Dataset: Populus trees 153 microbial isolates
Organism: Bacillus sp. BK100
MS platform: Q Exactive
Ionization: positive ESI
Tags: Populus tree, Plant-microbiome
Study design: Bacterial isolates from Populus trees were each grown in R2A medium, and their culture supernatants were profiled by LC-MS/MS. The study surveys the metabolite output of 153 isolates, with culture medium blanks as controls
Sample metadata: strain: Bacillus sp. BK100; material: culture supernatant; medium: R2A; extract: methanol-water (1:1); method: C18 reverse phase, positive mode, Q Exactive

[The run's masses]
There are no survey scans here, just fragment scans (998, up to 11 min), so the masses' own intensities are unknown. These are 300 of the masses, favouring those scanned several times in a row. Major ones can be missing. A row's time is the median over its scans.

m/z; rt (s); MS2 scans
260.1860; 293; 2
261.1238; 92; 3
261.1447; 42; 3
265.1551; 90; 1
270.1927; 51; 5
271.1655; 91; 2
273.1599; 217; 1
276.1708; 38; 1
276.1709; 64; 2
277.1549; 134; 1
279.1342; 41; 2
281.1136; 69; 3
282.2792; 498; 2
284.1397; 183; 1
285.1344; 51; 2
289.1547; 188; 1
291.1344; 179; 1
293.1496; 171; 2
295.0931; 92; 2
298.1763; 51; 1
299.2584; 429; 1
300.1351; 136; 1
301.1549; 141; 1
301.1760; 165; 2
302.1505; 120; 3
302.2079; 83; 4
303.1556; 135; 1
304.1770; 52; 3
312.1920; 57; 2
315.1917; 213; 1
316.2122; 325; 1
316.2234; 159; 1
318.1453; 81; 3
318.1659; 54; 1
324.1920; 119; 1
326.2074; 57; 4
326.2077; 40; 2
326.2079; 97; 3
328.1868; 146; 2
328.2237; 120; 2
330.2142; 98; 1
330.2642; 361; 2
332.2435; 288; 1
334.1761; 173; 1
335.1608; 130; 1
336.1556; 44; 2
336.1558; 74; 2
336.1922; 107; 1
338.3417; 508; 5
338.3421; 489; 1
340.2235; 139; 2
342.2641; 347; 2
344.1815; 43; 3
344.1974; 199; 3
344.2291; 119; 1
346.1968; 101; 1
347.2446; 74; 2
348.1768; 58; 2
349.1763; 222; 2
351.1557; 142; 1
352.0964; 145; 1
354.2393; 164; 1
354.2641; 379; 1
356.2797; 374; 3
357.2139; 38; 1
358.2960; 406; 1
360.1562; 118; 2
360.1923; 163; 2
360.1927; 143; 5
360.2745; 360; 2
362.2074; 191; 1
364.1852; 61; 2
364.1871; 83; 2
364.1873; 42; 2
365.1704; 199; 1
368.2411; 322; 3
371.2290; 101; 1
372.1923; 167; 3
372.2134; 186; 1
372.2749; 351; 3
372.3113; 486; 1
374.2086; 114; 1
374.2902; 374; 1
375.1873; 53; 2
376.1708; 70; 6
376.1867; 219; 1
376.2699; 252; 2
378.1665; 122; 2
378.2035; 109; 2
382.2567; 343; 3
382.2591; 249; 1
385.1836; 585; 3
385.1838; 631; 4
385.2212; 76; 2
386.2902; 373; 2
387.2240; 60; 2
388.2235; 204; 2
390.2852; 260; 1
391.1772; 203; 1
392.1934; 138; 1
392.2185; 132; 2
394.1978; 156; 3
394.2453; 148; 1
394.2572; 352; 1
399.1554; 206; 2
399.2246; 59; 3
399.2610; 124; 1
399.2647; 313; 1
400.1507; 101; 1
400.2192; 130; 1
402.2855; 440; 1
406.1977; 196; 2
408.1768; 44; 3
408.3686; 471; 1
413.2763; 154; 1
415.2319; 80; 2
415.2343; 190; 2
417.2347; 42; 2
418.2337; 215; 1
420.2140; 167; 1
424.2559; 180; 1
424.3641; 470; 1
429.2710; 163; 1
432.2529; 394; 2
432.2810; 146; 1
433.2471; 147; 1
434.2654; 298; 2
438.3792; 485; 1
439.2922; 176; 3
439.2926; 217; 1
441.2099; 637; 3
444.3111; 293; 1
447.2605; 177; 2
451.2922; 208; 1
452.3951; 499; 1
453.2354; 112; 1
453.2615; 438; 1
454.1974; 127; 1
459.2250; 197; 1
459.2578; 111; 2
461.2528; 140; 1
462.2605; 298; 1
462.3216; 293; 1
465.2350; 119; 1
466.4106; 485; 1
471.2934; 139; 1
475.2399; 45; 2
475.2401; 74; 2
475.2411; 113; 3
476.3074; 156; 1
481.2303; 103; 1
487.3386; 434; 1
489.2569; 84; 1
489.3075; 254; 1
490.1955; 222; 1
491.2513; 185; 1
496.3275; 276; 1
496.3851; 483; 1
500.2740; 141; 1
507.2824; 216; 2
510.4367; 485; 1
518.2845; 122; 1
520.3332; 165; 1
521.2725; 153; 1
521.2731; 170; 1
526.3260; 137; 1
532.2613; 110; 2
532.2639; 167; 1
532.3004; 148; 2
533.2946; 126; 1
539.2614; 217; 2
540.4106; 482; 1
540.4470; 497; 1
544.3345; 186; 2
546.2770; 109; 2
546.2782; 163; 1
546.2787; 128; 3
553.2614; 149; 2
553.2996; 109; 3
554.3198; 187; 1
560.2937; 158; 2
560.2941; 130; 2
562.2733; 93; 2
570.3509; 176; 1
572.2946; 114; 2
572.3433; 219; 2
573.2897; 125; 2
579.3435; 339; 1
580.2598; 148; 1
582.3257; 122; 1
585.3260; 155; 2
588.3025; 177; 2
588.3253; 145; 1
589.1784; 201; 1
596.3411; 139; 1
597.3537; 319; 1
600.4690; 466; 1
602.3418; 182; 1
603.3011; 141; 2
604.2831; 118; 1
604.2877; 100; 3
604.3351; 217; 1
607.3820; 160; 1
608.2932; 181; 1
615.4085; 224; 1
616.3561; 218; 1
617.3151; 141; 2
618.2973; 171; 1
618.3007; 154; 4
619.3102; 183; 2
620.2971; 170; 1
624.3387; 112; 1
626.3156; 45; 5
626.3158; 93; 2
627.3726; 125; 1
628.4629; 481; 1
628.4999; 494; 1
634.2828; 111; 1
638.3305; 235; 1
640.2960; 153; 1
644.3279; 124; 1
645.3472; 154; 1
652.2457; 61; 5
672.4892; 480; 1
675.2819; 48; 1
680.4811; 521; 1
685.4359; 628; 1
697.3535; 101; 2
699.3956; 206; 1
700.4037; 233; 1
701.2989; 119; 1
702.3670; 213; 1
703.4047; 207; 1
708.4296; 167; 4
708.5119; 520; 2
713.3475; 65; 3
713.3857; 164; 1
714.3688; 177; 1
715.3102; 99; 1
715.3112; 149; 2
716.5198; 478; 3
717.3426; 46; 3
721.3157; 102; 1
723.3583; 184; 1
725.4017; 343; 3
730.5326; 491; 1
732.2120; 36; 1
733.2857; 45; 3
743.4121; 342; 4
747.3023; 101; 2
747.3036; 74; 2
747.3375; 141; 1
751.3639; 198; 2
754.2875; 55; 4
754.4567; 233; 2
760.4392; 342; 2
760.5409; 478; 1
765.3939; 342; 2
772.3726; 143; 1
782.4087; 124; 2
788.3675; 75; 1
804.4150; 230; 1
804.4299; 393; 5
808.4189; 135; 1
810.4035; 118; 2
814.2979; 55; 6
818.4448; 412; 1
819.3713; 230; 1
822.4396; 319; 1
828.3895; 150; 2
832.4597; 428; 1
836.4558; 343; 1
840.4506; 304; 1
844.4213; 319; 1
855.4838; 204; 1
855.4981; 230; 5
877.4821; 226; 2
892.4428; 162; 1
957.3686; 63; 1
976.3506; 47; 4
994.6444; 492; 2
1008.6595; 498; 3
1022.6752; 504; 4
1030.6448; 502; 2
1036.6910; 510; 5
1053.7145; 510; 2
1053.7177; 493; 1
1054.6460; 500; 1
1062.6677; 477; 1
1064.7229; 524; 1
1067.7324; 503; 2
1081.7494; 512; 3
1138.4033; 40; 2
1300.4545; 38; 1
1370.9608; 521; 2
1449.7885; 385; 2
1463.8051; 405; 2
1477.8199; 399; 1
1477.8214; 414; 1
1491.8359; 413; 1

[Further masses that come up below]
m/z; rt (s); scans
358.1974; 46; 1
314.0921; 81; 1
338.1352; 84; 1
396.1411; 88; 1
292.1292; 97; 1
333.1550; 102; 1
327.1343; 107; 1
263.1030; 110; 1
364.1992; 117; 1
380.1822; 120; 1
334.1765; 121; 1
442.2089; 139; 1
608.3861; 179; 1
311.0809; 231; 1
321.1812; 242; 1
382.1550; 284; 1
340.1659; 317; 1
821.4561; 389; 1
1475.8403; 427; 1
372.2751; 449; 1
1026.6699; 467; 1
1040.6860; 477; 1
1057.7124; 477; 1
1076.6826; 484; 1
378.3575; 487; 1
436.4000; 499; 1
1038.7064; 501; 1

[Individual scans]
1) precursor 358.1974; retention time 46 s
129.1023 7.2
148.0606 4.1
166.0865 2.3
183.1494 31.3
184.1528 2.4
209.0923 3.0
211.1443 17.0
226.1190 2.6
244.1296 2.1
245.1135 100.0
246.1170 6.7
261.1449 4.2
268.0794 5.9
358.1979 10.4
Tentatively Ile-Pro-Glu, CCC(C)C(N)C(=O)N1CCCC1C(=O)NC(CCC(=O)O)C(=O)O or a related isomer (C16H27N3O6, [M+H]+).
Possible structures for C16H27N3O6 [M+H]+ (probability):
Ile-Pro-Glu, CCC(C)C(N)C(=O)N1CCCC1C(=O)NC(CCC(=O)O)C(=O)O: 0.16
Leu-Pro-Glu, CC(C)CC(N)C(=O)N1CCCC1C(=O)NC(CCC(=O)O)C(=O)O: 0.10
none of these: 0.74
Annotated peaks:
148.0606 C5H10NO4+
183.1494 C10H19N2O+
211.1443 C11H19N2O2+
245.1135 C10H17N2O5+
261.1449 C11H21N2O5+ (loss of C5H7NO)
358.1979 precursor

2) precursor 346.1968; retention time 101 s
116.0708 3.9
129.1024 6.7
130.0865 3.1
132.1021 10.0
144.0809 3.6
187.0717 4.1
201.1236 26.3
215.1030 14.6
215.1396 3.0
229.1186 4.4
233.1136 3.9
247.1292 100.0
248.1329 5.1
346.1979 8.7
Tentatively Ile-Asp-Val, CCC(C)C(N)C(=O)NC(CC(=O)O)C(=O)NC(C(=O)O)C(C)C or a related isomer (C15H27N3O6, [M+H]+). Likely class: Polypeptides.
Annotated peaks:
132.1021 C6H14NO2+
187.0717 C7H11N2O4+
201.1236 C9H17N2O3+
215.1030 C9H15N2O4+
229.1186 C10H17N2O4+
247.1292 C10H19N2O5+ (loss of C5H9NO)
346.1979 precursor

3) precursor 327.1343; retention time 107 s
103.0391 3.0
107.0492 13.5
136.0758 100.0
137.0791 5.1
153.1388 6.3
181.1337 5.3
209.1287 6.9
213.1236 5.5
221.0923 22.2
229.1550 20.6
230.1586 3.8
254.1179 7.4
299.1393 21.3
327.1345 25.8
Tentatively O=C1NC(Cc2ccc(O)cc2)C(=O)NC1Cc1ccc(O)cc1 or a related isomer (C18H18N2O4, [M+H]+).
Annotated peaks:
107.0492 C7H7O+
136.0758 C8H10NO+
221.0923 C11H13N2O3+
254.1179 C16H16NO2+ (loss of C2H3NO2)
299.1393 C17H19N2O3+ (loss of CO)
327.1345 precursor

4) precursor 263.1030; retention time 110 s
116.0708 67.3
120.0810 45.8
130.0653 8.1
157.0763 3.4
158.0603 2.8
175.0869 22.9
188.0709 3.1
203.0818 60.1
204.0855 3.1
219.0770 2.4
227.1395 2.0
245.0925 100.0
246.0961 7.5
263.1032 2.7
Tentatively O=C(O)CC1NC(=O)C(Cc2ccccc2)NC1=O or a related isomer (C13H14N2O4, [M+H]+). Likely class: Carboxylic acids and derivatives.
Annotated peaks:
116.0708 C5H10NO2+
130.0653 C9H8N+
175.0869 C10H11N2O+ (loss of C3H4O3)
203.0818 C11H11N2O2+ (loss of C2H4O2)
245.0925 C13H13N2O3+ (loss of H2O)
263.1032 precursor

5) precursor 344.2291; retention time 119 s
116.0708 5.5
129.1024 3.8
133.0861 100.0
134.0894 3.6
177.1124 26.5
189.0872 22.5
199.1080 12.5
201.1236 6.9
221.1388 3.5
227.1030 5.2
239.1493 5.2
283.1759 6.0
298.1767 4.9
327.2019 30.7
[M+NH4]+ of C14H30O8, probably heptaethylene glycol, OCCOCCOCCOCCOCCOCCOCCO. Likely class: Organooxygen compounds.
Possible structures for C14H30O8 [M+NH4]+ (probability):
heptaethylene glycol, OCCOCCOCCOCCOCCOCCOCCO: 0.78
none of these: 0.22
Annotated peaks:
133.0861 C6H13O3+ (piece *CCOCCOCCO)
177.1124 C8H17O4+ (piece *CCOCCOCCOCCO)
239.1493 C10H23O6+ (piece *OCCOCCOCCOCCOCCO)
283.1759 C12H27O7+ (piece *OCCOCCOCCOCCOCCOCCO)
327.2019 C14H31O8+ (loss of NH3)

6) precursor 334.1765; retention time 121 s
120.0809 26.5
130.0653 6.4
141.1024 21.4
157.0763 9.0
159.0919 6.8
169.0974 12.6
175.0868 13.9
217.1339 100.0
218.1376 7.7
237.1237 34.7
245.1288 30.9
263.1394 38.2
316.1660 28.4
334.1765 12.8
Tentatively Pro-Phe-Ala, CC(NC(=O)C(Cc1ccccc1)NC(=O)C1CCCN1)C(=O)O or a related isomer (C17H23N3O4, [M+H]+). Likely class: Polypeptides.
Possible structures for C17H23N3O4 [M+H]+ (probability):
Pro-Phe-Ala, CC(NC(=O)C(Cc1ccccc1)NC(=O)C1CCCN1)C(=O)O: 0.36
none of these: 0.64
Annotated peaks:
130.0653 C9H8N+
141.1024 C7H13N2O+
157.0763 C10H9N2+
159.0919 C10H11N2+
169.0974 C8H13N2O2+
175.0868 C10H11N2O+
217.1339 C13H17N2O+
237.1237 C12H17N2O3+ (loss of C5H7NO)
245.1288 C14H17N2O2+ (loss of C3H7NO2)
263.1394 C14H19N2O3+ (loss of C3H5NO)
316.1660 C17H22N3O3+ (loss of H2O)
334.1765 precursor

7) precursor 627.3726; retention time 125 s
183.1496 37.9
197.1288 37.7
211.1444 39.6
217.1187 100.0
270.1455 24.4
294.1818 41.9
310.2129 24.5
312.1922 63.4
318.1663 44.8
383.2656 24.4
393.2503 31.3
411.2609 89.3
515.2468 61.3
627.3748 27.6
Tentatively CCC(C)C(NC(=O)C1CCCN1C(=O)C(N)C(C)C)C(=O)NC(C(=O)N1CCCC1C(=O)NC(C(=O)O)C(C)O)C(C)O or a related isomer (C29H50N6O9, [M+H]+). Likely class: Polypeptides.
Possible structures for C29H50N6O9 [M+H]+ (probability):
CCC(C)C(NC(=O)C1CCCN1C(=O)C(N)C(C)C)C(=O)NC(C(=O)N1CCCC1C(=O)NC(C(=O)O)C(C)O)C(C)O: 0.38
CC(C)CC(NC(=O)C1CCCN1C(=O)C(N)C(C)C)C(=O)NC(C(=O)N1CCCC1C(=O)NC(C(=O)O)C(C)O)C(C)O (in silico): 0.04
none of these: 0.58
Annotated peaks:
183.1496 C10H19N2O+
197.1288 C10H17N2O2+
211.1444 C11H19N2O2+
217.1187 C9H17N2O4+
270.1455 C12H20N3O4+
294.1818 C15H24N3O3+
310.2129 C16H28N3O3+
312.1922 C15H26N3O4+
318.1663 C13H24N3O6+
393.2503 C20H33N4O4+
411.2609 C20H35N4O5+
515.2468 C21H35N6O9+
627.3748 precursor

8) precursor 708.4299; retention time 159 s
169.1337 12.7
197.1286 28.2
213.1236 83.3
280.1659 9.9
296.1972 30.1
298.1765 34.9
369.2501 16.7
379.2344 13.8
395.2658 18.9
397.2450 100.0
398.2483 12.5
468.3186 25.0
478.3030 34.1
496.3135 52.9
Likely CC(C)C(NC(=O)C(NC(=O)C1CCCN1C(=O)C(N)C(C)O)C(C)C)C(=O)NC(C(=O)N1CCCC1C(=O)N1CCCC1C(=O)O)C(C)C or a close isomer (C34H57N7O9, [M+H]+). Likely class: Polypeptides.
Annotated peaks:
169.1337 C9H17N2O+
197.1286 C10H17N2O2+
213.1236 C10H17N2O3+
280.1659 C14H22N3O3+
296.1972 C15H26N3O3+
298.1765 C14H24N3O4+
369.2501 C18H33N4O4+
379.2344 C19H31N4O4+
395.2658 C20H35N4O4+
397.2450 C19H33N4O5+
496.3135 C24H42N5O6+

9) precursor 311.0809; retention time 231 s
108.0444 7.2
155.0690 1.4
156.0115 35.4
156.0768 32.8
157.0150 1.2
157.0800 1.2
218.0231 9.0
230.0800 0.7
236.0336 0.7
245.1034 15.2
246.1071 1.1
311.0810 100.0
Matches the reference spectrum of Sulfadimethoxine. Formula C12H14N4O4S, ion [M+H]+, structure COc1cc(NS(=O)(=O)c2ccc(N)cc2)nc(OC)n1.
Annotated peaks:
108.0444 C6H6NO+
156.0115 C6H6NO2S+ (piece *S(=O)(=O)c1ccc(N)cc1)
156.0768 C6H10N3O2+ (piece *Nc1cc(OC)nc(OC)n1)
218.0231 C6H8N3O4S+ (piece *S(=O)(=O)Nc1cc(OC)nc(OC)n1)
245.1034 C12H13N4O2+ (loss of H2O2S)
311.0810 precursor

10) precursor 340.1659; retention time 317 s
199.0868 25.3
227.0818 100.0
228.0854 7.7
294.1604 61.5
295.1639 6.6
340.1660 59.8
Tentatively Cc1nc(C(=O)NC(CC(C)C)C(=O)O)cc2c1[nH]c1ccccc12 or a related isomer (C19H21N3O3, [M+H]+). Likely class: Harmala alkaloids.
Annotated peaks:
199.0868 C12H11N2O+
227.0818 C13H11N2O2+
294.1604 C18H20N3O+ (loss of CH2O2)
340.1660 precursor

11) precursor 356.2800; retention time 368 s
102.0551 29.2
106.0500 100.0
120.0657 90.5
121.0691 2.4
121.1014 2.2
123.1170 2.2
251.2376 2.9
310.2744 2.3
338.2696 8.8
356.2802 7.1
Probably FA 17:1 amide of serine, C20H37NO4, as [M+H]+.
Annotated peaks:
102.0551 C4H8NO2+
106.0500 C3H8NO3+
338.2696 C20H36NO3+ (loss of H2O)
356.2802 precursor

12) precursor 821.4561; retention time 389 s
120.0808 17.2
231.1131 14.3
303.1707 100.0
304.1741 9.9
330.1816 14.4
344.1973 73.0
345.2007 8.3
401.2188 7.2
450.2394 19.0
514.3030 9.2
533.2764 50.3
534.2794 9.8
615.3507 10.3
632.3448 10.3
Tentatively CC=C1NC(=O)C(C)NC(=O)C(C(C)C)NC(=O)C(NC(=O)C(Cc2ccccc2)NC(=O)C(CC(C)C)NC(=O)C(Cc2ccccc2)NC(C)=O)C(C)OC1=O or a related isomer (C42H57N7O9, [M+NH4]+).
Possible structures for C42H57N7O9 [M+NH4]+ (probability):
CC=C1NC(=O)C(C)NC(=O)C(C(C)C)NC(=O)C(NC(=O)C(Cc2ccccc2)NC(=O)C(CC(C)C)NC(=O)C(Cc2ccccc2)NC(C)=O)C(C)OC1=O: 0.31
none of these: 0.69
Annotated peaks:
231.1131 C13H15N2O2+
303.1707 C17H23N2O3+
330.1816 C18H24N3O3+
344.1973 C19H26N3O3+
615.3507 C31H47N6O7+
632.3448 C35H46N5O6+

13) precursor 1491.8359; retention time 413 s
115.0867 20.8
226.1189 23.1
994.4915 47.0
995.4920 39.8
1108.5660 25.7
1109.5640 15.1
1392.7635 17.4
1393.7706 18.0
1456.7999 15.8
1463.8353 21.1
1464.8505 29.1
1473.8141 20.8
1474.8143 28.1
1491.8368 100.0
Tentatively Plipastatin B 1, CCCCCCCCCCCCCC(O)CC(=O)NC(CCC(=O)O)C(=O)NC(CCCN)C(=O)NC1Cc2ccc(cc2)OC(=O)C(C(C)CC)NC(=O)C(Cc2ccc(O)cc2)NC(=O)C(CCC(N)=O)NC(=O)C2CCCN2C(=O)C(C(C)C)NC(=O)C(CCC(=O)O)NC(=O)C(C(C)O)NC1=O or a related isomer (C74H114N12O20, [M+H]+). Likely class: Peptidomimetics.
Annotated peaks:
115.0867 C5H11N2O+
226.1189 C10H16N3O3+
1392.7635 C69H106N11O19+ (loss of C5H9NO)
1393.7706 C73H105N10O17+
1456.7999 C74H110N11O19+ (loss of H2O + NH3)
1474.8143 C74H112N11O20+ (loss of NH3)
1491.8368 precursor

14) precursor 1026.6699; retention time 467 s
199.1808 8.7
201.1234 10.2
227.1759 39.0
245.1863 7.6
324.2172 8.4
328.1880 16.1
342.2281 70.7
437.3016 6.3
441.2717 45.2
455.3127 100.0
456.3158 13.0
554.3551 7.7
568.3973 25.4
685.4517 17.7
Tentatively CC(C)CCCCCCCC(O)CC(=O)NC(CCC(=O)O)C(=O)NC(CC(C)C)C(=O)NC(CC(C)C)C(=O)NC(C(=O)NC(CC(=O)O)C(=O)NC(CC(C)C)C(=O)NC(CC(C)C)C(=O)O)C(C)C or a related isomer (C51H91N7O14, [M+H]+).
Possible structures for C51H91N7O14 [M+H]+ (probability):
CC(C)CCCCCCCC(O)CC(=O)NC(CCC(=O)O)C(=O)NC(CC(C)C)C(=O)NC(CC(C)C)C(=O)NC(C(=O)NC(CC(=O)O)C(=O)NC(CC(C)C)C(=O)NC(CC(C)C)C(=O)O)C(C)C: 0.31
none of these: 0.69
Annotated peaks:
199.1808 C11H23N2O+
201.1234 C9H17N2O3+
227.1759 C12H23N2O2+
245.1863 C12H25N2O3+
324.2172 C18H30NO4+
441.2717 C21H37N4O6+

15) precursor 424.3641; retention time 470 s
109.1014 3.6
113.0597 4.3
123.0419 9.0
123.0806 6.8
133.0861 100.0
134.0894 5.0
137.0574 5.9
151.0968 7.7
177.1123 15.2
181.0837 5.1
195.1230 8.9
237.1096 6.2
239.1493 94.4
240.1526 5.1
Likely Laureth-5, CCCCCCCCCCCCOCCOCCOCCOCCOCCO or a close isomer (C22H46O6, [M+NH4]+). Likely class: Organooxygen compounds.
Possible structures for C22H46O6 [M+NH4]+ (probability):
Laureth-5, CCCCCCCCCCCCOCCOCCOCCOCCOCCO: 0.44
CCCCCCCCCCC(C)OCCOCCOCCOCCOCCO: 0.17
CCCCCCCCCC(CC)OCCOCCOCCOCCOCCO: 0.04
CCCCCCCC(CCCC)OCCOCCOCCOCCOCCO: 0.03
none of these: 0.32
Annotated peaks:
113.0597 C6H9O2+
123.0806 C8H11O+
151.0968 C6H15O4+
195.1230 C8H19O5+
239.1493 C10H23O6+

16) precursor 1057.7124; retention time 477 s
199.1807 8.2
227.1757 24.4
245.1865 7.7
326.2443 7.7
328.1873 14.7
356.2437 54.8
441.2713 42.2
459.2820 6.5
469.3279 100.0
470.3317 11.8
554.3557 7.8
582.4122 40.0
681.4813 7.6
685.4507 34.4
Tentatively Gageostatin A, CCC(C)CCCCCCCC(O)CC(=O)NC(CCC(=O)O)C(=O)NC(CC(C)C)C(=O)NC(CC(C)C)C(=O)NC(C(=O)NC(CC(=O)O)C(=O)NC(CC(C)C)C(=O)NC(CC(C)C)C(=O)O)C(C)C or a related isomer (C52H93N7O14, [M+NH4]+).
Annotated peaks:
199.1807 C11H23N2O+
227.1757 C12H23N2O2+
245.1865 C12H25N2O3+
326.2443 C17H32N3O3+
582.4122 C31H56N3O7+

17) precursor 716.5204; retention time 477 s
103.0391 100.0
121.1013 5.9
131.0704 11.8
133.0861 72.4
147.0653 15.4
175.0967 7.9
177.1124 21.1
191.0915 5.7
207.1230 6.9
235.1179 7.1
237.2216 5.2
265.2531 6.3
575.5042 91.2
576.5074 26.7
phosphatidylethanolamine; PE 34:2; C39H74NO8P; [M+H]+.
Annotated peaks:
103.0391 C4H7O3+
121.1013 C9H13+
131.0704 C6H11O3+
147.0653 C6H11O4+
175.0967 C8H15O4+
191.0915 C8H15O5+
207.1230 C9H19O5+
237.2216 C16H29O+
265.2531 C18H33O+
575.5042 C37H67O4+

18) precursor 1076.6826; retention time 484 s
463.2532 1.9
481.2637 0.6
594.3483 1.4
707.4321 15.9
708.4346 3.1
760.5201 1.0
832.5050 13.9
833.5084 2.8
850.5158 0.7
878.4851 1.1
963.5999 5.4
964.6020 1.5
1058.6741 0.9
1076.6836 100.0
Tentatively CCC(C)CCCCCCCCC(O)CC(=O)NC(CCC(=O)O)C(=O)NC(CC(C)C)C(=O)NC(CC(C)C)C(=O)NC(C(=O)NC(CC(=O)O)C(=O)NC(CC(C)C)C(=O)NC(CC(C)C)C(=O)O)C(C)C or a related isomer (C53H95N7O14, [M+Na]+). This ion alone may not settle the call.
Annotated peaks:
878.4851 C40H69N7NaO13+
1058.6741 C53H93N7NaO13+ (loss of H2O)
1076.6836 precursor

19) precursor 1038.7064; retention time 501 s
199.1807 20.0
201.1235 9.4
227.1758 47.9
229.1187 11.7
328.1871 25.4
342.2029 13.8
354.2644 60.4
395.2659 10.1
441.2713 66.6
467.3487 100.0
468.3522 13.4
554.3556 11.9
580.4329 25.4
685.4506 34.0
Tentatively CC(C)CCCCCCCCCCCC(=O)NC(CCC(=O)O)C(=O)NC(CC(C)C)C(=O)NC(CC(C)C)C(=O)NC(C(=O)NC(CC(=O)O)C(=O)NC(CC(C)C)C(=O)NC(CC(C)C)C(=O)O)C(C)C or a related isomer (C53H95N7O13, [M+H]+). Likely class: Carboxylic acids and derivatives.
Annotated peaks:
199.1807 C11H23N2O+
201.1235 C9H17N2O3+
227.1758 C12H23N2O2+
229.1187 C10H17N2O4+
328.1871 C15H26N3O5+
342.2029 C16H28N3O5+
354.2644 C20H36NO4+
395.2659 C20H35N4O4+

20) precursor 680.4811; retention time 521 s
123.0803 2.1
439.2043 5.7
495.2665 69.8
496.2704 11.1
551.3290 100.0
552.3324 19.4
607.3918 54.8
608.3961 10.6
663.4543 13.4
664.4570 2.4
[M+NH4]+ of C42H63O4P, probably Tris(2,4-di-tert-butylphenyl)phosphate, CC(C)(C)c1ccc(OP(=O)(Oc2ccc(C(C)(C)C)cc2C(C)(C)C)Oc2ccc(C(C)(C)C)cc2C(C)(C)C)c(C(C)(C)C)c1.
Possible structures for C42H63O4P [M+NH4]+ (probability):
Tris(2,4-di-tert-butylphenyl)phosphate, CC(C)(C)c1ccc(OP(=O)(Oc2ccc(C(C)(C)C)cc2C(C)(C)C)Oc2ccc(C(C)(C)C)cc2C(C)(C)C)c(C(C)(C)C)c1: 0.80
none of these: 0.20
Annotated peaks:
439.2043 C26H32O4P+
495.2665 C30H40O4P+
551.3290 C34H48O4P+
607.3918 C38H56O4P+ (loss of C4H11N)
663.4543 C42H64O4P+ (loss of NH3)

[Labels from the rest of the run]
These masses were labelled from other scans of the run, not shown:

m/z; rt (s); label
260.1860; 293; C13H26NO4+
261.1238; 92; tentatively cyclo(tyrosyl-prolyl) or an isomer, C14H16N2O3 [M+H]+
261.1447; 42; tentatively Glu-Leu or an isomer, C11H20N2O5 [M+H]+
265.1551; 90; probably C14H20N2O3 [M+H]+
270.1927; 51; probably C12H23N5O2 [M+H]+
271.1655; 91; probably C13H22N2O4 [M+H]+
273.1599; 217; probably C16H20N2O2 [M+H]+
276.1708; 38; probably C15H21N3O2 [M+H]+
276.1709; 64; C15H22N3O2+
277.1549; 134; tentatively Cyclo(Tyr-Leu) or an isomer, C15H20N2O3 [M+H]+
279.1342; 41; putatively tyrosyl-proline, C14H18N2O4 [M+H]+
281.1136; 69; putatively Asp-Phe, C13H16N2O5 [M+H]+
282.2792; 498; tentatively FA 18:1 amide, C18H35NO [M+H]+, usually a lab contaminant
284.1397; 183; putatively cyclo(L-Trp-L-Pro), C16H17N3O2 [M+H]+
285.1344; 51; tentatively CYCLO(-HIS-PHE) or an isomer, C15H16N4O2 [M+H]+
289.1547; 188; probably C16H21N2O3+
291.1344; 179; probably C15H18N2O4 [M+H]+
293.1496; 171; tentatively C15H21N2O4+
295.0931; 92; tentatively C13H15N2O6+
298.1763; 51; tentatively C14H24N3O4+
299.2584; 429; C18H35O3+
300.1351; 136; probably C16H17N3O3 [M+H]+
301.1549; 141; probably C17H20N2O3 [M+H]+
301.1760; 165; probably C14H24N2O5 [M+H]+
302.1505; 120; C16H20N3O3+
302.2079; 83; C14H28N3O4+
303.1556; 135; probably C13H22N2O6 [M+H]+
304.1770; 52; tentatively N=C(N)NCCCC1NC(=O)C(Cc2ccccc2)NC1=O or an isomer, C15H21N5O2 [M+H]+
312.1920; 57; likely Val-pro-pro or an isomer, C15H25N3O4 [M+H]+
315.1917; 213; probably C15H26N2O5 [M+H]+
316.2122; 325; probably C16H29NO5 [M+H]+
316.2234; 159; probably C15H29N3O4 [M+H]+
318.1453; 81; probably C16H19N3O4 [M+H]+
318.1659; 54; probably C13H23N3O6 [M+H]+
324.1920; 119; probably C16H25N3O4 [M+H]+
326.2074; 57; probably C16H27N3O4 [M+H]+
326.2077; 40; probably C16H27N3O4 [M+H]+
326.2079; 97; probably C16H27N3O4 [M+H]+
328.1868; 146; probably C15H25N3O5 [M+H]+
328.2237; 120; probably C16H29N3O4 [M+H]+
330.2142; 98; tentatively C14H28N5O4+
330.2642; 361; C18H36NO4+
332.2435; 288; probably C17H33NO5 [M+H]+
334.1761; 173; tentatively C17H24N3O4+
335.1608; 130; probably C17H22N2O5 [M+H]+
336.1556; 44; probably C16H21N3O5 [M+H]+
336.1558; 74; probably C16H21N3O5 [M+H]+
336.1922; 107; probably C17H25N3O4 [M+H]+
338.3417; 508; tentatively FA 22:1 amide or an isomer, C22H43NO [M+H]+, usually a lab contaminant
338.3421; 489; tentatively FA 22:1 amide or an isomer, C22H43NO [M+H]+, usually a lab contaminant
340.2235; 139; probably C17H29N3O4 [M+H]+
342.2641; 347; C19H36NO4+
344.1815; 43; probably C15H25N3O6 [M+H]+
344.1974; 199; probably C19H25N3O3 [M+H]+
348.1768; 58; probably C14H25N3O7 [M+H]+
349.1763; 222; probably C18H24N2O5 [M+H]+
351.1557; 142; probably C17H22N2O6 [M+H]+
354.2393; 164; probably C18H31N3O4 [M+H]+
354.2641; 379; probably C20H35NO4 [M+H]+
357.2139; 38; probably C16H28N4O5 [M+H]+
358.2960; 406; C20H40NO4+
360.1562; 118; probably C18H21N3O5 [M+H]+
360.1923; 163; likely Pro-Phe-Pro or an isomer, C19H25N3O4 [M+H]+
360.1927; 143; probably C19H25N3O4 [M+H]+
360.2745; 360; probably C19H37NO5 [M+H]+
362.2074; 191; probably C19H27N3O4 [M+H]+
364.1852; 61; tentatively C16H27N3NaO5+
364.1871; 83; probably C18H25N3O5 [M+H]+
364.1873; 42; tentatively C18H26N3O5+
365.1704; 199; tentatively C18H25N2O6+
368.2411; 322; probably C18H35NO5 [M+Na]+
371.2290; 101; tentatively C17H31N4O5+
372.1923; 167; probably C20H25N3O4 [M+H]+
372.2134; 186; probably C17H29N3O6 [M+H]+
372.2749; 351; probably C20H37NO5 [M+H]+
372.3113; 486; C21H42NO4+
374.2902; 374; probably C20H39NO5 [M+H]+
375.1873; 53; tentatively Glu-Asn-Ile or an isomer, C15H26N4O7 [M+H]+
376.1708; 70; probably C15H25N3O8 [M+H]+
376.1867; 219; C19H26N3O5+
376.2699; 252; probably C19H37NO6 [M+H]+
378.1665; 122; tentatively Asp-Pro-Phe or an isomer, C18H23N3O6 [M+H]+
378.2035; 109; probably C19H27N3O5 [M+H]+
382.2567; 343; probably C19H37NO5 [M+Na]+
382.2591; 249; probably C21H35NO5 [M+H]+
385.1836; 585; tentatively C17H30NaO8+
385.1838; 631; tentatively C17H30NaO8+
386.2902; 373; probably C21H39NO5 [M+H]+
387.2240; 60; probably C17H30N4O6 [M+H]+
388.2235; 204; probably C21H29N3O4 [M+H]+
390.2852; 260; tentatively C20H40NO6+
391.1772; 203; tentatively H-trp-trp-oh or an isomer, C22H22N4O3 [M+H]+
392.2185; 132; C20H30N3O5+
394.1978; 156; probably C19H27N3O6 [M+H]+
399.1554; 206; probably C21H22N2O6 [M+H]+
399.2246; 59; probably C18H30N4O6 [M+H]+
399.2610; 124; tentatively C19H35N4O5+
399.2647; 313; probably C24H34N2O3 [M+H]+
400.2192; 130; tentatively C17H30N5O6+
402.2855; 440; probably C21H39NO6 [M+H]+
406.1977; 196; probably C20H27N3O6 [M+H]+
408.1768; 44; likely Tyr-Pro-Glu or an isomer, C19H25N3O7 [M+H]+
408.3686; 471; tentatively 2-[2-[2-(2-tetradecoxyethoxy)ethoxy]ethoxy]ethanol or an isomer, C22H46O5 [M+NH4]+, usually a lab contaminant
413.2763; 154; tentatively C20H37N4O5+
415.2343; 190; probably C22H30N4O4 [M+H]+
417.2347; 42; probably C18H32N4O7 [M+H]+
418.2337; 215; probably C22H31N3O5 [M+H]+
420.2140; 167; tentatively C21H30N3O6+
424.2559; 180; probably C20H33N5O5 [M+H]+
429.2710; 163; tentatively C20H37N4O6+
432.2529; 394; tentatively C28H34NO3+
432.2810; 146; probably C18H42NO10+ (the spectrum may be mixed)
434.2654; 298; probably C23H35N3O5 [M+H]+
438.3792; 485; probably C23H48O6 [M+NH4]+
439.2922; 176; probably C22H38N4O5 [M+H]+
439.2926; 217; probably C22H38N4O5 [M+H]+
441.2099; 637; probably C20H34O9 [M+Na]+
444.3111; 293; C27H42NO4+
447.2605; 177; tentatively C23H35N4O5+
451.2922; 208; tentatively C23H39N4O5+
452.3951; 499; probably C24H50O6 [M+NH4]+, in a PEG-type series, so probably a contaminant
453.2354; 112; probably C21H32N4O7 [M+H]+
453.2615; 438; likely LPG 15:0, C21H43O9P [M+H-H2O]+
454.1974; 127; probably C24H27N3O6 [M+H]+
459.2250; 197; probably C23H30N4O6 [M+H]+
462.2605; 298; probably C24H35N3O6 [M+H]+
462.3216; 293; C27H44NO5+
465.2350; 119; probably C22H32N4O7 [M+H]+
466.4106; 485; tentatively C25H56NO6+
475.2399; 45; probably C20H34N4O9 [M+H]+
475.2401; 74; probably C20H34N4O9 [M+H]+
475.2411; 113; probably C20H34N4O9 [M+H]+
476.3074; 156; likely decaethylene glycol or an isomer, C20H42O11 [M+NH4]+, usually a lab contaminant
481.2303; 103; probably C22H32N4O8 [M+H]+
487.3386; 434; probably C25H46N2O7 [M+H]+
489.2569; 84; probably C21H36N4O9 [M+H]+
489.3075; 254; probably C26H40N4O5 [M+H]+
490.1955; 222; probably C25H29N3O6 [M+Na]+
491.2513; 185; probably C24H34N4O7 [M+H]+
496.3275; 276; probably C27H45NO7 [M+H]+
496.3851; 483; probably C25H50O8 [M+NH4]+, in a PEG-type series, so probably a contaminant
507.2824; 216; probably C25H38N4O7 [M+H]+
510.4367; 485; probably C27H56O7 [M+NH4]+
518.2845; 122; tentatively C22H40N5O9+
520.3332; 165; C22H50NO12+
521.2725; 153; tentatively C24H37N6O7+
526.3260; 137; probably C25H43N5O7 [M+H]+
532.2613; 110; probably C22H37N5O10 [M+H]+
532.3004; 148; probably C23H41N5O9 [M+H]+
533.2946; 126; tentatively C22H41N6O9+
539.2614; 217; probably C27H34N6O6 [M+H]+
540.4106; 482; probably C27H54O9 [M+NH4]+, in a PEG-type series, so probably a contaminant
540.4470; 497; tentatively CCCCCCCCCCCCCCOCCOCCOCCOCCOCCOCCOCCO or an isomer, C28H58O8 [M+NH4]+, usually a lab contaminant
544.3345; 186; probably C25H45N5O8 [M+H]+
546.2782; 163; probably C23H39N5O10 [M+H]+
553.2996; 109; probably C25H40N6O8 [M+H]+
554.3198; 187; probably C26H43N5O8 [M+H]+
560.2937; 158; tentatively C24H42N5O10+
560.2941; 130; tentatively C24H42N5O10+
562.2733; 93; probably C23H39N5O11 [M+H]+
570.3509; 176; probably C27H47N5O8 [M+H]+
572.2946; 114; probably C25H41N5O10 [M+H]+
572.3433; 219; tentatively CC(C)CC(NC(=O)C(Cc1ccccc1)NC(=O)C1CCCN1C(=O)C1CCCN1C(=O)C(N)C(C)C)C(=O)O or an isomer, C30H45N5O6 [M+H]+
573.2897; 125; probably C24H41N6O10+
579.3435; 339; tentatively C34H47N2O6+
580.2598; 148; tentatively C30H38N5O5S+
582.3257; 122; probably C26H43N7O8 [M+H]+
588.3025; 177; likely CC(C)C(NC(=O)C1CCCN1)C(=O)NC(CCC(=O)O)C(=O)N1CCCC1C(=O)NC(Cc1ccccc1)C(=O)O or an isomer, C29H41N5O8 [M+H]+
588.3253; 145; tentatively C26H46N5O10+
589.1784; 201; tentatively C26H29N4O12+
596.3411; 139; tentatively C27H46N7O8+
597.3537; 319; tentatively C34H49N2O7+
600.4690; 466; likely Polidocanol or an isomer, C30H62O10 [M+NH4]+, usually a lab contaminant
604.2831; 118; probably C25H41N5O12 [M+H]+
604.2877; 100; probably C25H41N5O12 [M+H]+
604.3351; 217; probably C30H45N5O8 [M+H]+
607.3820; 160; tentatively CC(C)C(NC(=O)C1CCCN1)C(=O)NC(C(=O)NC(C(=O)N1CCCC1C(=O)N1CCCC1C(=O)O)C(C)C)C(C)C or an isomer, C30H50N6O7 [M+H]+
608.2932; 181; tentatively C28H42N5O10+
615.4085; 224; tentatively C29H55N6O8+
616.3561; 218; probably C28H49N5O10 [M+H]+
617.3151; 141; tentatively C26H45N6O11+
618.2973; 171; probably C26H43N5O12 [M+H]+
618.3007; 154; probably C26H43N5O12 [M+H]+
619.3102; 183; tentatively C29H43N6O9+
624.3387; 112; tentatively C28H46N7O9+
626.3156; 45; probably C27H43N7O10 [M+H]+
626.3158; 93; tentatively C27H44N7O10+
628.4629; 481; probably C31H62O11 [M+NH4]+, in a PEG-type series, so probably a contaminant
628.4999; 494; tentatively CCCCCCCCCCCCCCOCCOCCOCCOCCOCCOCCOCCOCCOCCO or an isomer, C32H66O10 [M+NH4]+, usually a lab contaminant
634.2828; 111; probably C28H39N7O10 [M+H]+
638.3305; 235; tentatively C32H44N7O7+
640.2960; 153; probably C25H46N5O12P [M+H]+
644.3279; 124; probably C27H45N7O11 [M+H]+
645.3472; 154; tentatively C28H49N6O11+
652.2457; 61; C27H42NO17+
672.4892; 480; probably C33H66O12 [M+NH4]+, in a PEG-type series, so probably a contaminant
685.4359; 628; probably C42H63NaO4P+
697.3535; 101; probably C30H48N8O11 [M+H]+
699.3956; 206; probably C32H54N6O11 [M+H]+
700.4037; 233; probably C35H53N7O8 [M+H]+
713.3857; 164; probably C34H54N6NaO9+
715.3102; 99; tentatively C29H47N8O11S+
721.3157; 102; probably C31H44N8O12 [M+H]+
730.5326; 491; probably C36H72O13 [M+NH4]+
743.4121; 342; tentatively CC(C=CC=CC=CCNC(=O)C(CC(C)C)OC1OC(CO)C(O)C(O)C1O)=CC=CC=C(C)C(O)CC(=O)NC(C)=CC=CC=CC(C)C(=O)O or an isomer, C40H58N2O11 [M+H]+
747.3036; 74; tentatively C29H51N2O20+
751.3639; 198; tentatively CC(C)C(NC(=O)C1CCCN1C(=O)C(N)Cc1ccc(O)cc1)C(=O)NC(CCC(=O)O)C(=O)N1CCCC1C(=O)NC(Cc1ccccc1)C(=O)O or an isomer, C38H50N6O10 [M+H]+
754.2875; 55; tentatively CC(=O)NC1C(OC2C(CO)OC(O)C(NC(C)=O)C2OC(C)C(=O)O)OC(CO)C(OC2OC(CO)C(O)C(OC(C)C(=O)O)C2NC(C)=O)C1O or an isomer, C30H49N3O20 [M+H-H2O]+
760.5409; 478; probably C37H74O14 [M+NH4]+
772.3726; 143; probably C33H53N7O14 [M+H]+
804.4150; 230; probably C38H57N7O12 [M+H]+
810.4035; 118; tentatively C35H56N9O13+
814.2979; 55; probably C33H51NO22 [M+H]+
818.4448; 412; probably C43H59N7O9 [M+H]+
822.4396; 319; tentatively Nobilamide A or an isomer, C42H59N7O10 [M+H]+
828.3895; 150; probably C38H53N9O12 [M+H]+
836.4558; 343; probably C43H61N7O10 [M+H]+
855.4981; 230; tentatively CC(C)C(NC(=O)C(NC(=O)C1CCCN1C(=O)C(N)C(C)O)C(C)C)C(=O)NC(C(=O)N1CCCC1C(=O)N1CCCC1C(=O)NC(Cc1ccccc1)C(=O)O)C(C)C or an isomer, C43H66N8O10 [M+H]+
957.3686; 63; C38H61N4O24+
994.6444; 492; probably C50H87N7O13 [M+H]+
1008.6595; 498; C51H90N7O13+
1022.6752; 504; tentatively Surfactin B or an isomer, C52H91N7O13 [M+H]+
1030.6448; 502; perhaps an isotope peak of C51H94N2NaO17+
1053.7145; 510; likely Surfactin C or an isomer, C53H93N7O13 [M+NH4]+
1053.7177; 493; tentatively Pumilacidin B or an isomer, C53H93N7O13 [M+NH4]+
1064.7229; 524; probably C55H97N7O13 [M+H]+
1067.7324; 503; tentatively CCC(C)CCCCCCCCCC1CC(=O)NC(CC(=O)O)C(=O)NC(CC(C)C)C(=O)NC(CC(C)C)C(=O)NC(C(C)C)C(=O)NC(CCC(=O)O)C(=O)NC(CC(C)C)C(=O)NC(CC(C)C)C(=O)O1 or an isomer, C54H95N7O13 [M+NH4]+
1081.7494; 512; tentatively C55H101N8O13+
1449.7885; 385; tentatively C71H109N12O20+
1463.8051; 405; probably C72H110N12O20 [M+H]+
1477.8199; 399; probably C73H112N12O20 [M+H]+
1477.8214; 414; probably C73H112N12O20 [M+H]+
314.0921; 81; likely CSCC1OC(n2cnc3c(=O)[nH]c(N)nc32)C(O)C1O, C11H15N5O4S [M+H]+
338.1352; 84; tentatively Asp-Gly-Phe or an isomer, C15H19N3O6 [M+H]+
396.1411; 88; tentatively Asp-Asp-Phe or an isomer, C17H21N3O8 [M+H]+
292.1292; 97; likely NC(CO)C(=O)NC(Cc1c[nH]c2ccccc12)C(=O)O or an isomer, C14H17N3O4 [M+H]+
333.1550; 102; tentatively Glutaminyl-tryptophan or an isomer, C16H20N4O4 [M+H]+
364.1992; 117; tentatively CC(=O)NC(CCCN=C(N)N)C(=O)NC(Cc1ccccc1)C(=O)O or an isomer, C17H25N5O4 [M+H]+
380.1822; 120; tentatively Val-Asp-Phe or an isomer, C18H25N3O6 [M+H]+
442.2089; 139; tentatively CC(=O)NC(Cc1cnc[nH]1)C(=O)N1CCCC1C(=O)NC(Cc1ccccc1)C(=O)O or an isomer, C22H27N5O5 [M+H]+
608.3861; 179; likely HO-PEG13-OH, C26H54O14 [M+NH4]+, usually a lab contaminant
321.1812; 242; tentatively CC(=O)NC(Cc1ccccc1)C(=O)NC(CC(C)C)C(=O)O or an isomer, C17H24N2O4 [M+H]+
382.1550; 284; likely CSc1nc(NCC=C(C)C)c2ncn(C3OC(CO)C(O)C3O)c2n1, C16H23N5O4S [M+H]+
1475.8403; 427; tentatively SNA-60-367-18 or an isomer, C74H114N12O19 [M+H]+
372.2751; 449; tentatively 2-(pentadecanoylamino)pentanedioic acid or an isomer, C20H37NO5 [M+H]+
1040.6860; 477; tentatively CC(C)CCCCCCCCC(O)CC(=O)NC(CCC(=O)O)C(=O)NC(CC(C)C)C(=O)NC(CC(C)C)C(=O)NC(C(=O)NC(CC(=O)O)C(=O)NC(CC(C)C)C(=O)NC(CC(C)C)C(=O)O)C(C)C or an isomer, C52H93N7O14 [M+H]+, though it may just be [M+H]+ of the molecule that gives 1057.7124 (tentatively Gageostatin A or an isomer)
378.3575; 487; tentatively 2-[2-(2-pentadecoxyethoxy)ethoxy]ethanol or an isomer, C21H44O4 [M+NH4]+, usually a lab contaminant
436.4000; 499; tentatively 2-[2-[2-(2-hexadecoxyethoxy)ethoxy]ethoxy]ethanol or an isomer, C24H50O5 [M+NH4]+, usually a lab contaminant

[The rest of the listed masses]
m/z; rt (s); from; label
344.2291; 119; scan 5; likely heptaethylene glycol, C14H30O8 [M+NH4]+, usually a lab contaminant
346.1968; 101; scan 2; tentatively Ile-Asp-Val or an isomer, C15H27N3O6 [M+H]+
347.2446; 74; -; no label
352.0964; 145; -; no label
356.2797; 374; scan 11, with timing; likely FA 17:1 amide of serine, C20H37NO4 [M+H]+, though it may just be [M+H-H2O]+ of the molecule that gives 374.2902 (C20H39NO5)
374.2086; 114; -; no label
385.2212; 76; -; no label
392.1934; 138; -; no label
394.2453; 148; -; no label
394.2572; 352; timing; probably [M+Na]+ of the molecule that gives 372.2749 (C20H37NO5)
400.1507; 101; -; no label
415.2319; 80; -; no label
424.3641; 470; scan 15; likely Laureth-5 or an isomer, C22H46O6 [M+NH4]+, usually a lab contaminant
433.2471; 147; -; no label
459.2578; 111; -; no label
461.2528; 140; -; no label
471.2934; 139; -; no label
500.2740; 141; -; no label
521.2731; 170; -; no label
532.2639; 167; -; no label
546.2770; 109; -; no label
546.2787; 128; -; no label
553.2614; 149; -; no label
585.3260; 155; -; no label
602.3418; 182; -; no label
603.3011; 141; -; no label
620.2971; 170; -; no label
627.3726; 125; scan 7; tentatively CCC(C)C(NC(=O)C1CCCN1C(=O)C(N)C(C)C)C(=O)NC(C(=O)N1CCCC1C(=O)NC(C(=O)O)C(C)O)C(C)O or an isomer, C29H50N6O9 [M+H]+
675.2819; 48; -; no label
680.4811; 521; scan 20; likely Tris(2,4-di-tert-butylphenyl)phosphate, C42H63O4P [M+NH4]+, usually a lab contaminant
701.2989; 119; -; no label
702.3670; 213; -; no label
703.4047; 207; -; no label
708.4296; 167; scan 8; likely CC(C)C(NC(=O)C(NC(=O)C1CCCN1C(=O)C(N)C(C)O)C(C)C)C(=O)NC(C(=O)N1CCCC1C(=O)N1CCCC1C(=O)O)C(C)C or an isomer, C34H57N7O9 [M+H]+
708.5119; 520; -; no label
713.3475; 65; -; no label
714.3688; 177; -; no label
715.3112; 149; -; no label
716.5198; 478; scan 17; PE 34:2, C39H74NO8P [M+H]+
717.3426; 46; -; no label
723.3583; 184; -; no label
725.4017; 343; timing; probably [M+H-H2O]+ of the molecule that gives 743.4121 (C40H58N2O11)
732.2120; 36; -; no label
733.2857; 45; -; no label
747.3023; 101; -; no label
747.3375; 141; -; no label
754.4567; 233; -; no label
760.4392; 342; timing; probably [M+NH4]+ of the molecule that gives 743.4121 (C40H58N2O11)
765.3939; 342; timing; probably [M+Na]+ of the molecule that gives 743.4121 (C40H58N2O11)
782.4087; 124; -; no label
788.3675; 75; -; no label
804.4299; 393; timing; probably [M+H]+ of the molecule that gives 821.4561 (C42H57N7O9)
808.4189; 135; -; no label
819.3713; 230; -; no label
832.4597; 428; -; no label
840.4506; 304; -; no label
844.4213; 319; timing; probably [M+Na]+ of the molecule that gives 822.4396 (tentatively Nobilamide A or an isomer)
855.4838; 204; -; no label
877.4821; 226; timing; probably [M+Na]+ of the molecule that gives 855.4981 (C43H66N8O10)
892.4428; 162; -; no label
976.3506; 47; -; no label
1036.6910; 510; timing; probably [M+H]+ of the molecule that gives 1053.7145 (likely Surfactin C or an isomer)
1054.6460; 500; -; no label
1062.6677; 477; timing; probably [M+Na]+ of the molecule that gives 1057.7124 (tentatively Gageostatin A or an isomer)
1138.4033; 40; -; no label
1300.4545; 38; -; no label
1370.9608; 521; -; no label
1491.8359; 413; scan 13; tentatively Plipastatin B 1 or an isomer, C74H114N12O20 [M+H]+
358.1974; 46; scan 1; tentatively Ile-Pro-Glu or an isomer, C16H27N3O6 [M+H]+
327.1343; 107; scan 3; tentatively O=C1NC(Cc2ccc(O)cc2)C(=O)NC1Cc1ccc(O)cc1 or an isomer, C18H18N2O4 [M+H]+
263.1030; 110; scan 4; tentatively O=C(O)CC1NC(=O)C(Cc2ccccc2)NC1=O or an isomer, C13H14N2O4 [M+H]+
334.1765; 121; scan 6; tentatively Pro-Phe-Ala or an isomer, C17H23N3O4 [M+H]+
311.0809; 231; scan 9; putatively Sulfadimethoxine, C12H14N4O4S [M+H]+, often an added standard
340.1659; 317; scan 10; tentatively Cc1nc(C(=O)NC(CC(C)C)C(=O)O)cc2c1[nH]c1ccccc12 or an isomer, C19H21N3O3 [M+H]+
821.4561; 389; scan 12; tentatively CC=C1NC(=O)C(C)NC(=O)C(C(C)C)NC(=O)C(NC(=O)C(Cc2ccccc2)NC(=O)C(CC(C)C)NC(=O)C(Cc2ccccc2)NC(C)=O)C(C)OC1=O or an isomer, C42H57N7O9 [M+NH4]+
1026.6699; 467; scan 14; tentatively CC(C)CCCCCCCC(O)CC(=O)NC(CCC(=O)O)C(=O)NC(CC(C)C)C(=O)NC(CC(C)C)C(=O)NC(C(=O)NC(CC(=O)O)C(=O)NC(CC(C)C)C(=O)NC(CC(C)C)C(=O)O)C(C)C or an isomer, C51H91N7O14 [M+H]+
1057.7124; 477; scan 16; tentatively Gageostatin A or an isomer, C52H93N7O14 [M+NH4]+
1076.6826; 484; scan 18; tentatively CCC(C)CCCCCCCCC(O)CC(=O)NC(CCC(=O)O)C(=O)NC(CC(C)C)C(=O)NC(CC(C)C)C(=O)NC(C(=O)NC(CC(=O)O)C(=O)NC(CC(C)C)C(=O)NC(CC(C)C)C(=O)O)C(C)C or an isomer, C53H95N7O14 [M+Na]+
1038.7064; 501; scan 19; tentatively CC(C)CCCCCCCCCCCC(=O)NC(CCC(=O)O)C(=O)NC(CC(C)C)C(=O)NC(CC(C)C)C(=O)NC(C(=O)NC(CC(=O)O)C(=O)NC(CC(C)C)C(=O)NC(CC(C)C)C(=O)O)C(C)C or an isomer, C53H95N7O13 [M+H]+

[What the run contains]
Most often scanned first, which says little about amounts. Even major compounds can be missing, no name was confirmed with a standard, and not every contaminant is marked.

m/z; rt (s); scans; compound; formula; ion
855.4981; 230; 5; tentatively CC(C)C(NC(=O)C(NC(=O)C1CCCN1C(=O)C(N)C(C)O)C(C)C)C(=O)NC(C(=O)N1CCCC1C(=O)N1CCCC1C(=O)NC(Cc1ccccc1)C(=O)O)C(C)C or an isomer; C43H66N8O10; [M+H]+
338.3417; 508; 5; tentatively FA 22:1 amide or an isomer, usually a lab contaminant; C22H43NO; [M+H]+
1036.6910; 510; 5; likely Surfactin C or an isomer; C53H93N7O13; probably [M+H]+
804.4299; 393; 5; tentatively CC=C1NC(=O)C(C)NC(=O)C(C(C)C)NC(=O)C(NC(=O)C(Cc2ccccc2)NC(=O)C(CC(C)C)NC(=O)C(Cc2ccccc2)NC(C)=O)C(C)OC1=O or an isomer; C42H57N7O9; probably [M+H]+
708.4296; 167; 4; likely CC(C)C(NC(=O)C(NC(=O)C1CCCN1C(=O)C(N)C(C)O)C(C)C)C(=O)NC(C(=O)N1CCCC1C(=O)N1CCCC1C(=O)O)C(C)C or an isomer; C34H57N7O9; [M+H]+
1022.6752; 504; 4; tentatively Surfactin B or an isomer; C52H91N7O13; [M+H]+
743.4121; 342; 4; tentatively CC(C=CC=CC=CCNC(=O)C(CC(C)C)OC1OC(CO)C(O)C(O)C1O)=CC=CC=C(C)C(O)CC(=O)NC(C)=CC=CC=CC(C)C(=O)O or an isomer; C40H58N2O11; [M+H]+
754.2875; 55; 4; tentatively CC(=O)NC1C(OC2C(CO)OC(O)C(NC(C)=O)C2OC(C)C(=O)O)OC(CO)C(OC2OC(CO)C(O)C(OC(C)C(=O)O)C2NC(C)=O)C1O or an isomer; C30H49N3O20; [M+H-H2O]+
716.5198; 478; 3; PE 34:2; C39H74NO8P; [M+H]+
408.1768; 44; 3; likely Tyr-Pro-Glu or an isomer; C19H25N3O7; [M+H]+
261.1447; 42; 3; tentatively Glu-Leu or an isomer; C11H20N2O5; [M+H]+
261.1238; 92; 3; tentatively cyclo(tyrosyl-prolyl) or an isomer; C14H16N2O3; [M+H]+
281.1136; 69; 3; putatively Asp-Phe; C13H16N2O5; [M+H]+
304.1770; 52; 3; tentatively N=C(N)NCCCC1NC(=O)C(Cc2ccccc2)NC1=O or an isomer; C15H21N5O2; [M+H]+
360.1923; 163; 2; likely Pro-Phe-Pro or an isomer; C19H25N3O4; [M+H]+
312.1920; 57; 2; likely Val-pro-pro or an isomer; C15H25N3O4; [M+H]+
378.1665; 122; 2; tentatively Asp-Pro-Phe or an isomer; C18H23N3O6; [M+H]+
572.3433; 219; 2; tentatively CC(C)CC(NC(=O)C(Cc1ccccc1)NC(=O)C1CCCN1C(=O)C1CCCN1C(=O)C(N)C(C)C)C(=O)O or an isomer; C30H45N5O6; [M+H]+
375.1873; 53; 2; tentatively Glu-Asn-Ile or an isomer; C15H26N4O7; [M+H]+
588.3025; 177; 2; likely CC(C)C(NC(=O)C1CCCN1)C(=O)NC(CCC(=O)O)C(=O)N1CCCC1C(=O)NC(Cc1ccccc1)C(=O)O or an isomer; C29H41N5O8; [M+H]+
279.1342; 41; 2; putatively tyrosyl-proline; C14H18N2O4; [M+H]+
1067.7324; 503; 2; tentatively CCC(C)CCCCCCCCCC1CC(=O)NC(CC(=O)O)C(=O)NC(CC(C)C)C(=O)NC(CC(C)C)C(=O)NC(C(C)C)C(=O)NC(CCC(=O)O)C(=O)NC(CC(C)C)C(=O)NC(CC(C)C)C(=O)O1 or an isomer; C54H95N7O13; [M+NH4]+
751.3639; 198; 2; tentatively CC(C)C(NC(=O)C1CCCN1C(=O)C(N)Cc1ccc(O)cc1)C(=O)NC(CCC(=O)O)C(=O)N1CCCC1C(=O)NC(Cc1ccccc1)C(=O)O or an isomer; C38H50N6O10; [M+H]+
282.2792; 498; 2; tentatively FA 18:1 amide, usually a lab contaminant; C18H35NO; [M+H]+
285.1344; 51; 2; tentatively CYCLO(-HIS-PHE) or an isomer; C15H16N4O2; [M+H]+
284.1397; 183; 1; putatively cyclo(L-Trp-L-Pro); C16H17N3O2; [M+H]+
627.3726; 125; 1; tentatively CCC(C)C(NC(=O)C1CCCN1C(=O)C(N)C(C)C)C(=O)NC(C(=O)N1CCCC1C(=O)NC(C(=O)O)C(C)O)C(C)O or an isomer; C29H50N6O9; [M+H]+
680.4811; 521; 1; likely Tris(2,4-di-tert-butylphenyl)phosphate, usually a lab contaminant; C42H63O4P; [M+NH4]+
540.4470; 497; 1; tentatively CCCCCCCCCCCCCCOCCOCCOCCOCCOCCOCCOCCO or an isomer, usually a lab contaminant; C28H58O8; [M+NH4]+
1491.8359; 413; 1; tentatively Plipastatin B 1 or an isomer; C74H114N12O20; [M+H]+
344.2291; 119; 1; likely heptaethylene glycol, usually a lab contaminant; C14H30O8; [M+NH4]+
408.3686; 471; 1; tentatively 2-[2-[2-(2-tetradecoxyethoxy)ethoxy]ethoxy]ethanol or an isomer, usually a lab contaminant; C22H46O5; [M+NH4]+
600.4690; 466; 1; likely Polidocanol or an isomer, usually a lab contaminant; C30H62O10; [M+NH4]+
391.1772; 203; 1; tentatively H-trp-trp-oh or an isomer; C22H22N4O3; [M+H]+
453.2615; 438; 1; likely LPG 15:0; C21H43O9P; [M+H-H2O]+
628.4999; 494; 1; tentatively CCCCCCCCCCCCCCOCCOCCOCCOCCOCCOCCOCCOCCOCCO or an isomer, usually a lab contaminant; C32H66O10; [M+NH4]+
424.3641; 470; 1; likely Laureth-5 or an isomer, usually a lab contaminant; C22H46O6; [M+NH4]+
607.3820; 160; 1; tentatively CC(C)C(NC(=O)C1CCCN1)C(=O)NC(C(=O)NC(C(=O)N1CCCC1C(=O)N1CCCC1C(=O)O)C(C)C)C(C)C or an isomer; C30H50N6O7; [M+H]+
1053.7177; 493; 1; tentatively Pumilacidin B or an isomer; C53H93N7O13; [M+NH4]+
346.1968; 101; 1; tentatively Ile-Asp-Val or an isomer; C15H27N3O6; [M+H]+
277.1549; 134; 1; tentatively Cyclo(Tyr-Leu) or an isomer; C15H20N2O3; [M+H]+
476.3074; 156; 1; likely decaethylene glycol or an isomer, usually a lab contaminant; C20H42O11; [M+NH4]+
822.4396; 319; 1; tentatively Nobilamide A or an isomer; C42H59N7O10; [M+H]+
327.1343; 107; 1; tentatively O=C1NC(Cc2ccc(O)cc2)C(=O)NC1Cc1ccc(O)cc1 or an isomer; C18H18N2O4; [M+H]+
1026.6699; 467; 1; tentatively CC(C)CCCCCCCC(O)CC(=O)NC(CCC(=O)O)C(=O)NC(CC(C)C)C(=O)NC(CC(C)C)C(=O)NC(C(=O)NC(CC(=O)O)C(=O)NC(CC(C)C)C(=O)NC(CC(C)C)C(=O)O)C(C)C or an isomer; C51H91N7O14; [M+H]+
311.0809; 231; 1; putatively Sulfadimethoxine, often an added standard; C12H14N4O4S; [M+H]+
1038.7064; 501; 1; tentatively CC(C)CCCCCCCCCCCC(=O)NC(CCC(=O)O)C(=O)NC(CC(C)C)C(=O)NC(CC(C)C)C(=O)NC(C(=O)NC(CC(=O)O)C(=O)NC(CC(C)C)C(=O)NC(CC(C)C)C(=O)O)C(C)C or an isomer; C53H95N7O13; [M+H]+
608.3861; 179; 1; likely HO-PEG13-OH, usually a lab contaminant; C26H54O14; [M+NH4]+
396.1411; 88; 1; tentatively Asp-Asp-Phe or an isomer; C17H21N3O8; [M+H]+
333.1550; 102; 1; tentatively Glutaminyl-tryptophan or an isomer; C16H20N4O4; [M+H]+
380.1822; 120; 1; tentatively Val-Asp-Phe or an isomer; C18H25N3O6; [M+H]+
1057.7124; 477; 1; tentatively Gageostatin A or an isomer; C52H93N7O14; [M+NH4]+
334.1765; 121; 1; tentatively Pro-Phe-Ala or an isomer; C17H23N3O4; [M+H]+
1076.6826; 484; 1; tentatively CCC(C)CCCCCCCCC(O)CC(=O)NC(CCC(=O)O)C(=O)NC(CC(C)C)C(=O)NC(CC(C)C)C(=O)NC(C(=O)NC(CC(=O)O)C(=O)NC(CC(C)C)C(=O)NC(CC(C)C)C(=O)O)C(C)C or an isomer; C53H95N7O14; [M+Na]+
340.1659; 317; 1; tentatively Cc1nc(C(=O)NC(CC(C)C)C(=O)O)cc2c1[nH]c1ccccc12 or an isomer; C19H21N3O3; [M+H]+
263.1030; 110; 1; tentatively O=C(O)CC1NC(=O)C(Cc2ccccc2)NC1=O or an isomer; C13H14N2O4; [M+H]+
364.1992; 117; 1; tentatively CC(=O)NC(CCCN=C(N)N)C(=O)NC(Cc1ccccc1)C(=O)O or an isomer; C17H25N5O4; [M+H]+
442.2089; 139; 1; tentatively CC(=O)NC(Cc1cnc[nH]1)C(=O)N1CCCC1C(=O)NC(Cc1ccccc1)C(=O)O or an isomer; C22H27N5O5; [M+H]+
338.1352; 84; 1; tentatively Asp-Gly-Phe or an isomer; C15H19N3O6; [M+H]+
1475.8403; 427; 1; tentatively SNA-60-367-18 or an isomer; C74H114N12O19; [M+H]+
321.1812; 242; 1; tentatively CC(=O)NC(Cc1ccccc1)C(=O)NC(CC(C)C)C(=O)O or an isomer; C17H24N2O4; [M+H]+
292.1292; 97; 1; likely NC(CO)C(=O)NC(Cc1c[nH]c2ccccc12)C(=O)O or an isomer; C14H17N3O4; [M+H]+
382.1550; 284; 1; likely CSc1nc(NCC=C(C)C)c2ncn(C3OC(CO)C(O)C3O)c2n1; C16H23N5O4S; [M+H]+
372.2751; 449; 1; tentatively 2-(pentadecanoylamino)pentanedioic acid or an isomer; C20H37NO5; [M+H]+
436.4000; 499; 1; tentatively 2-[2-[2-(2-hexadecoxyethoxy)ethoxy]ethoxy]ethanol or an isomer, usually a lab contaminant; C24H50O5; [M+NH4]+
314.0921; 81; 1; likely CSCC1OC(n2cnc3c(=O)[nH]c(N)nc32)C(O)C1O; C11H15N5O4S; [M+H]+
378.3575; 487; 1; tentatively 2-[2-(2-pentadecoxyethoxy)ethoxy]ethanol or an isomer, usually a lab contaminant; C21H44O4; [M+NH4]+
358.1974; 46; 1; tentatively Ile-Pro-Glu or an isomer; C16H27N3O6; [M+H]+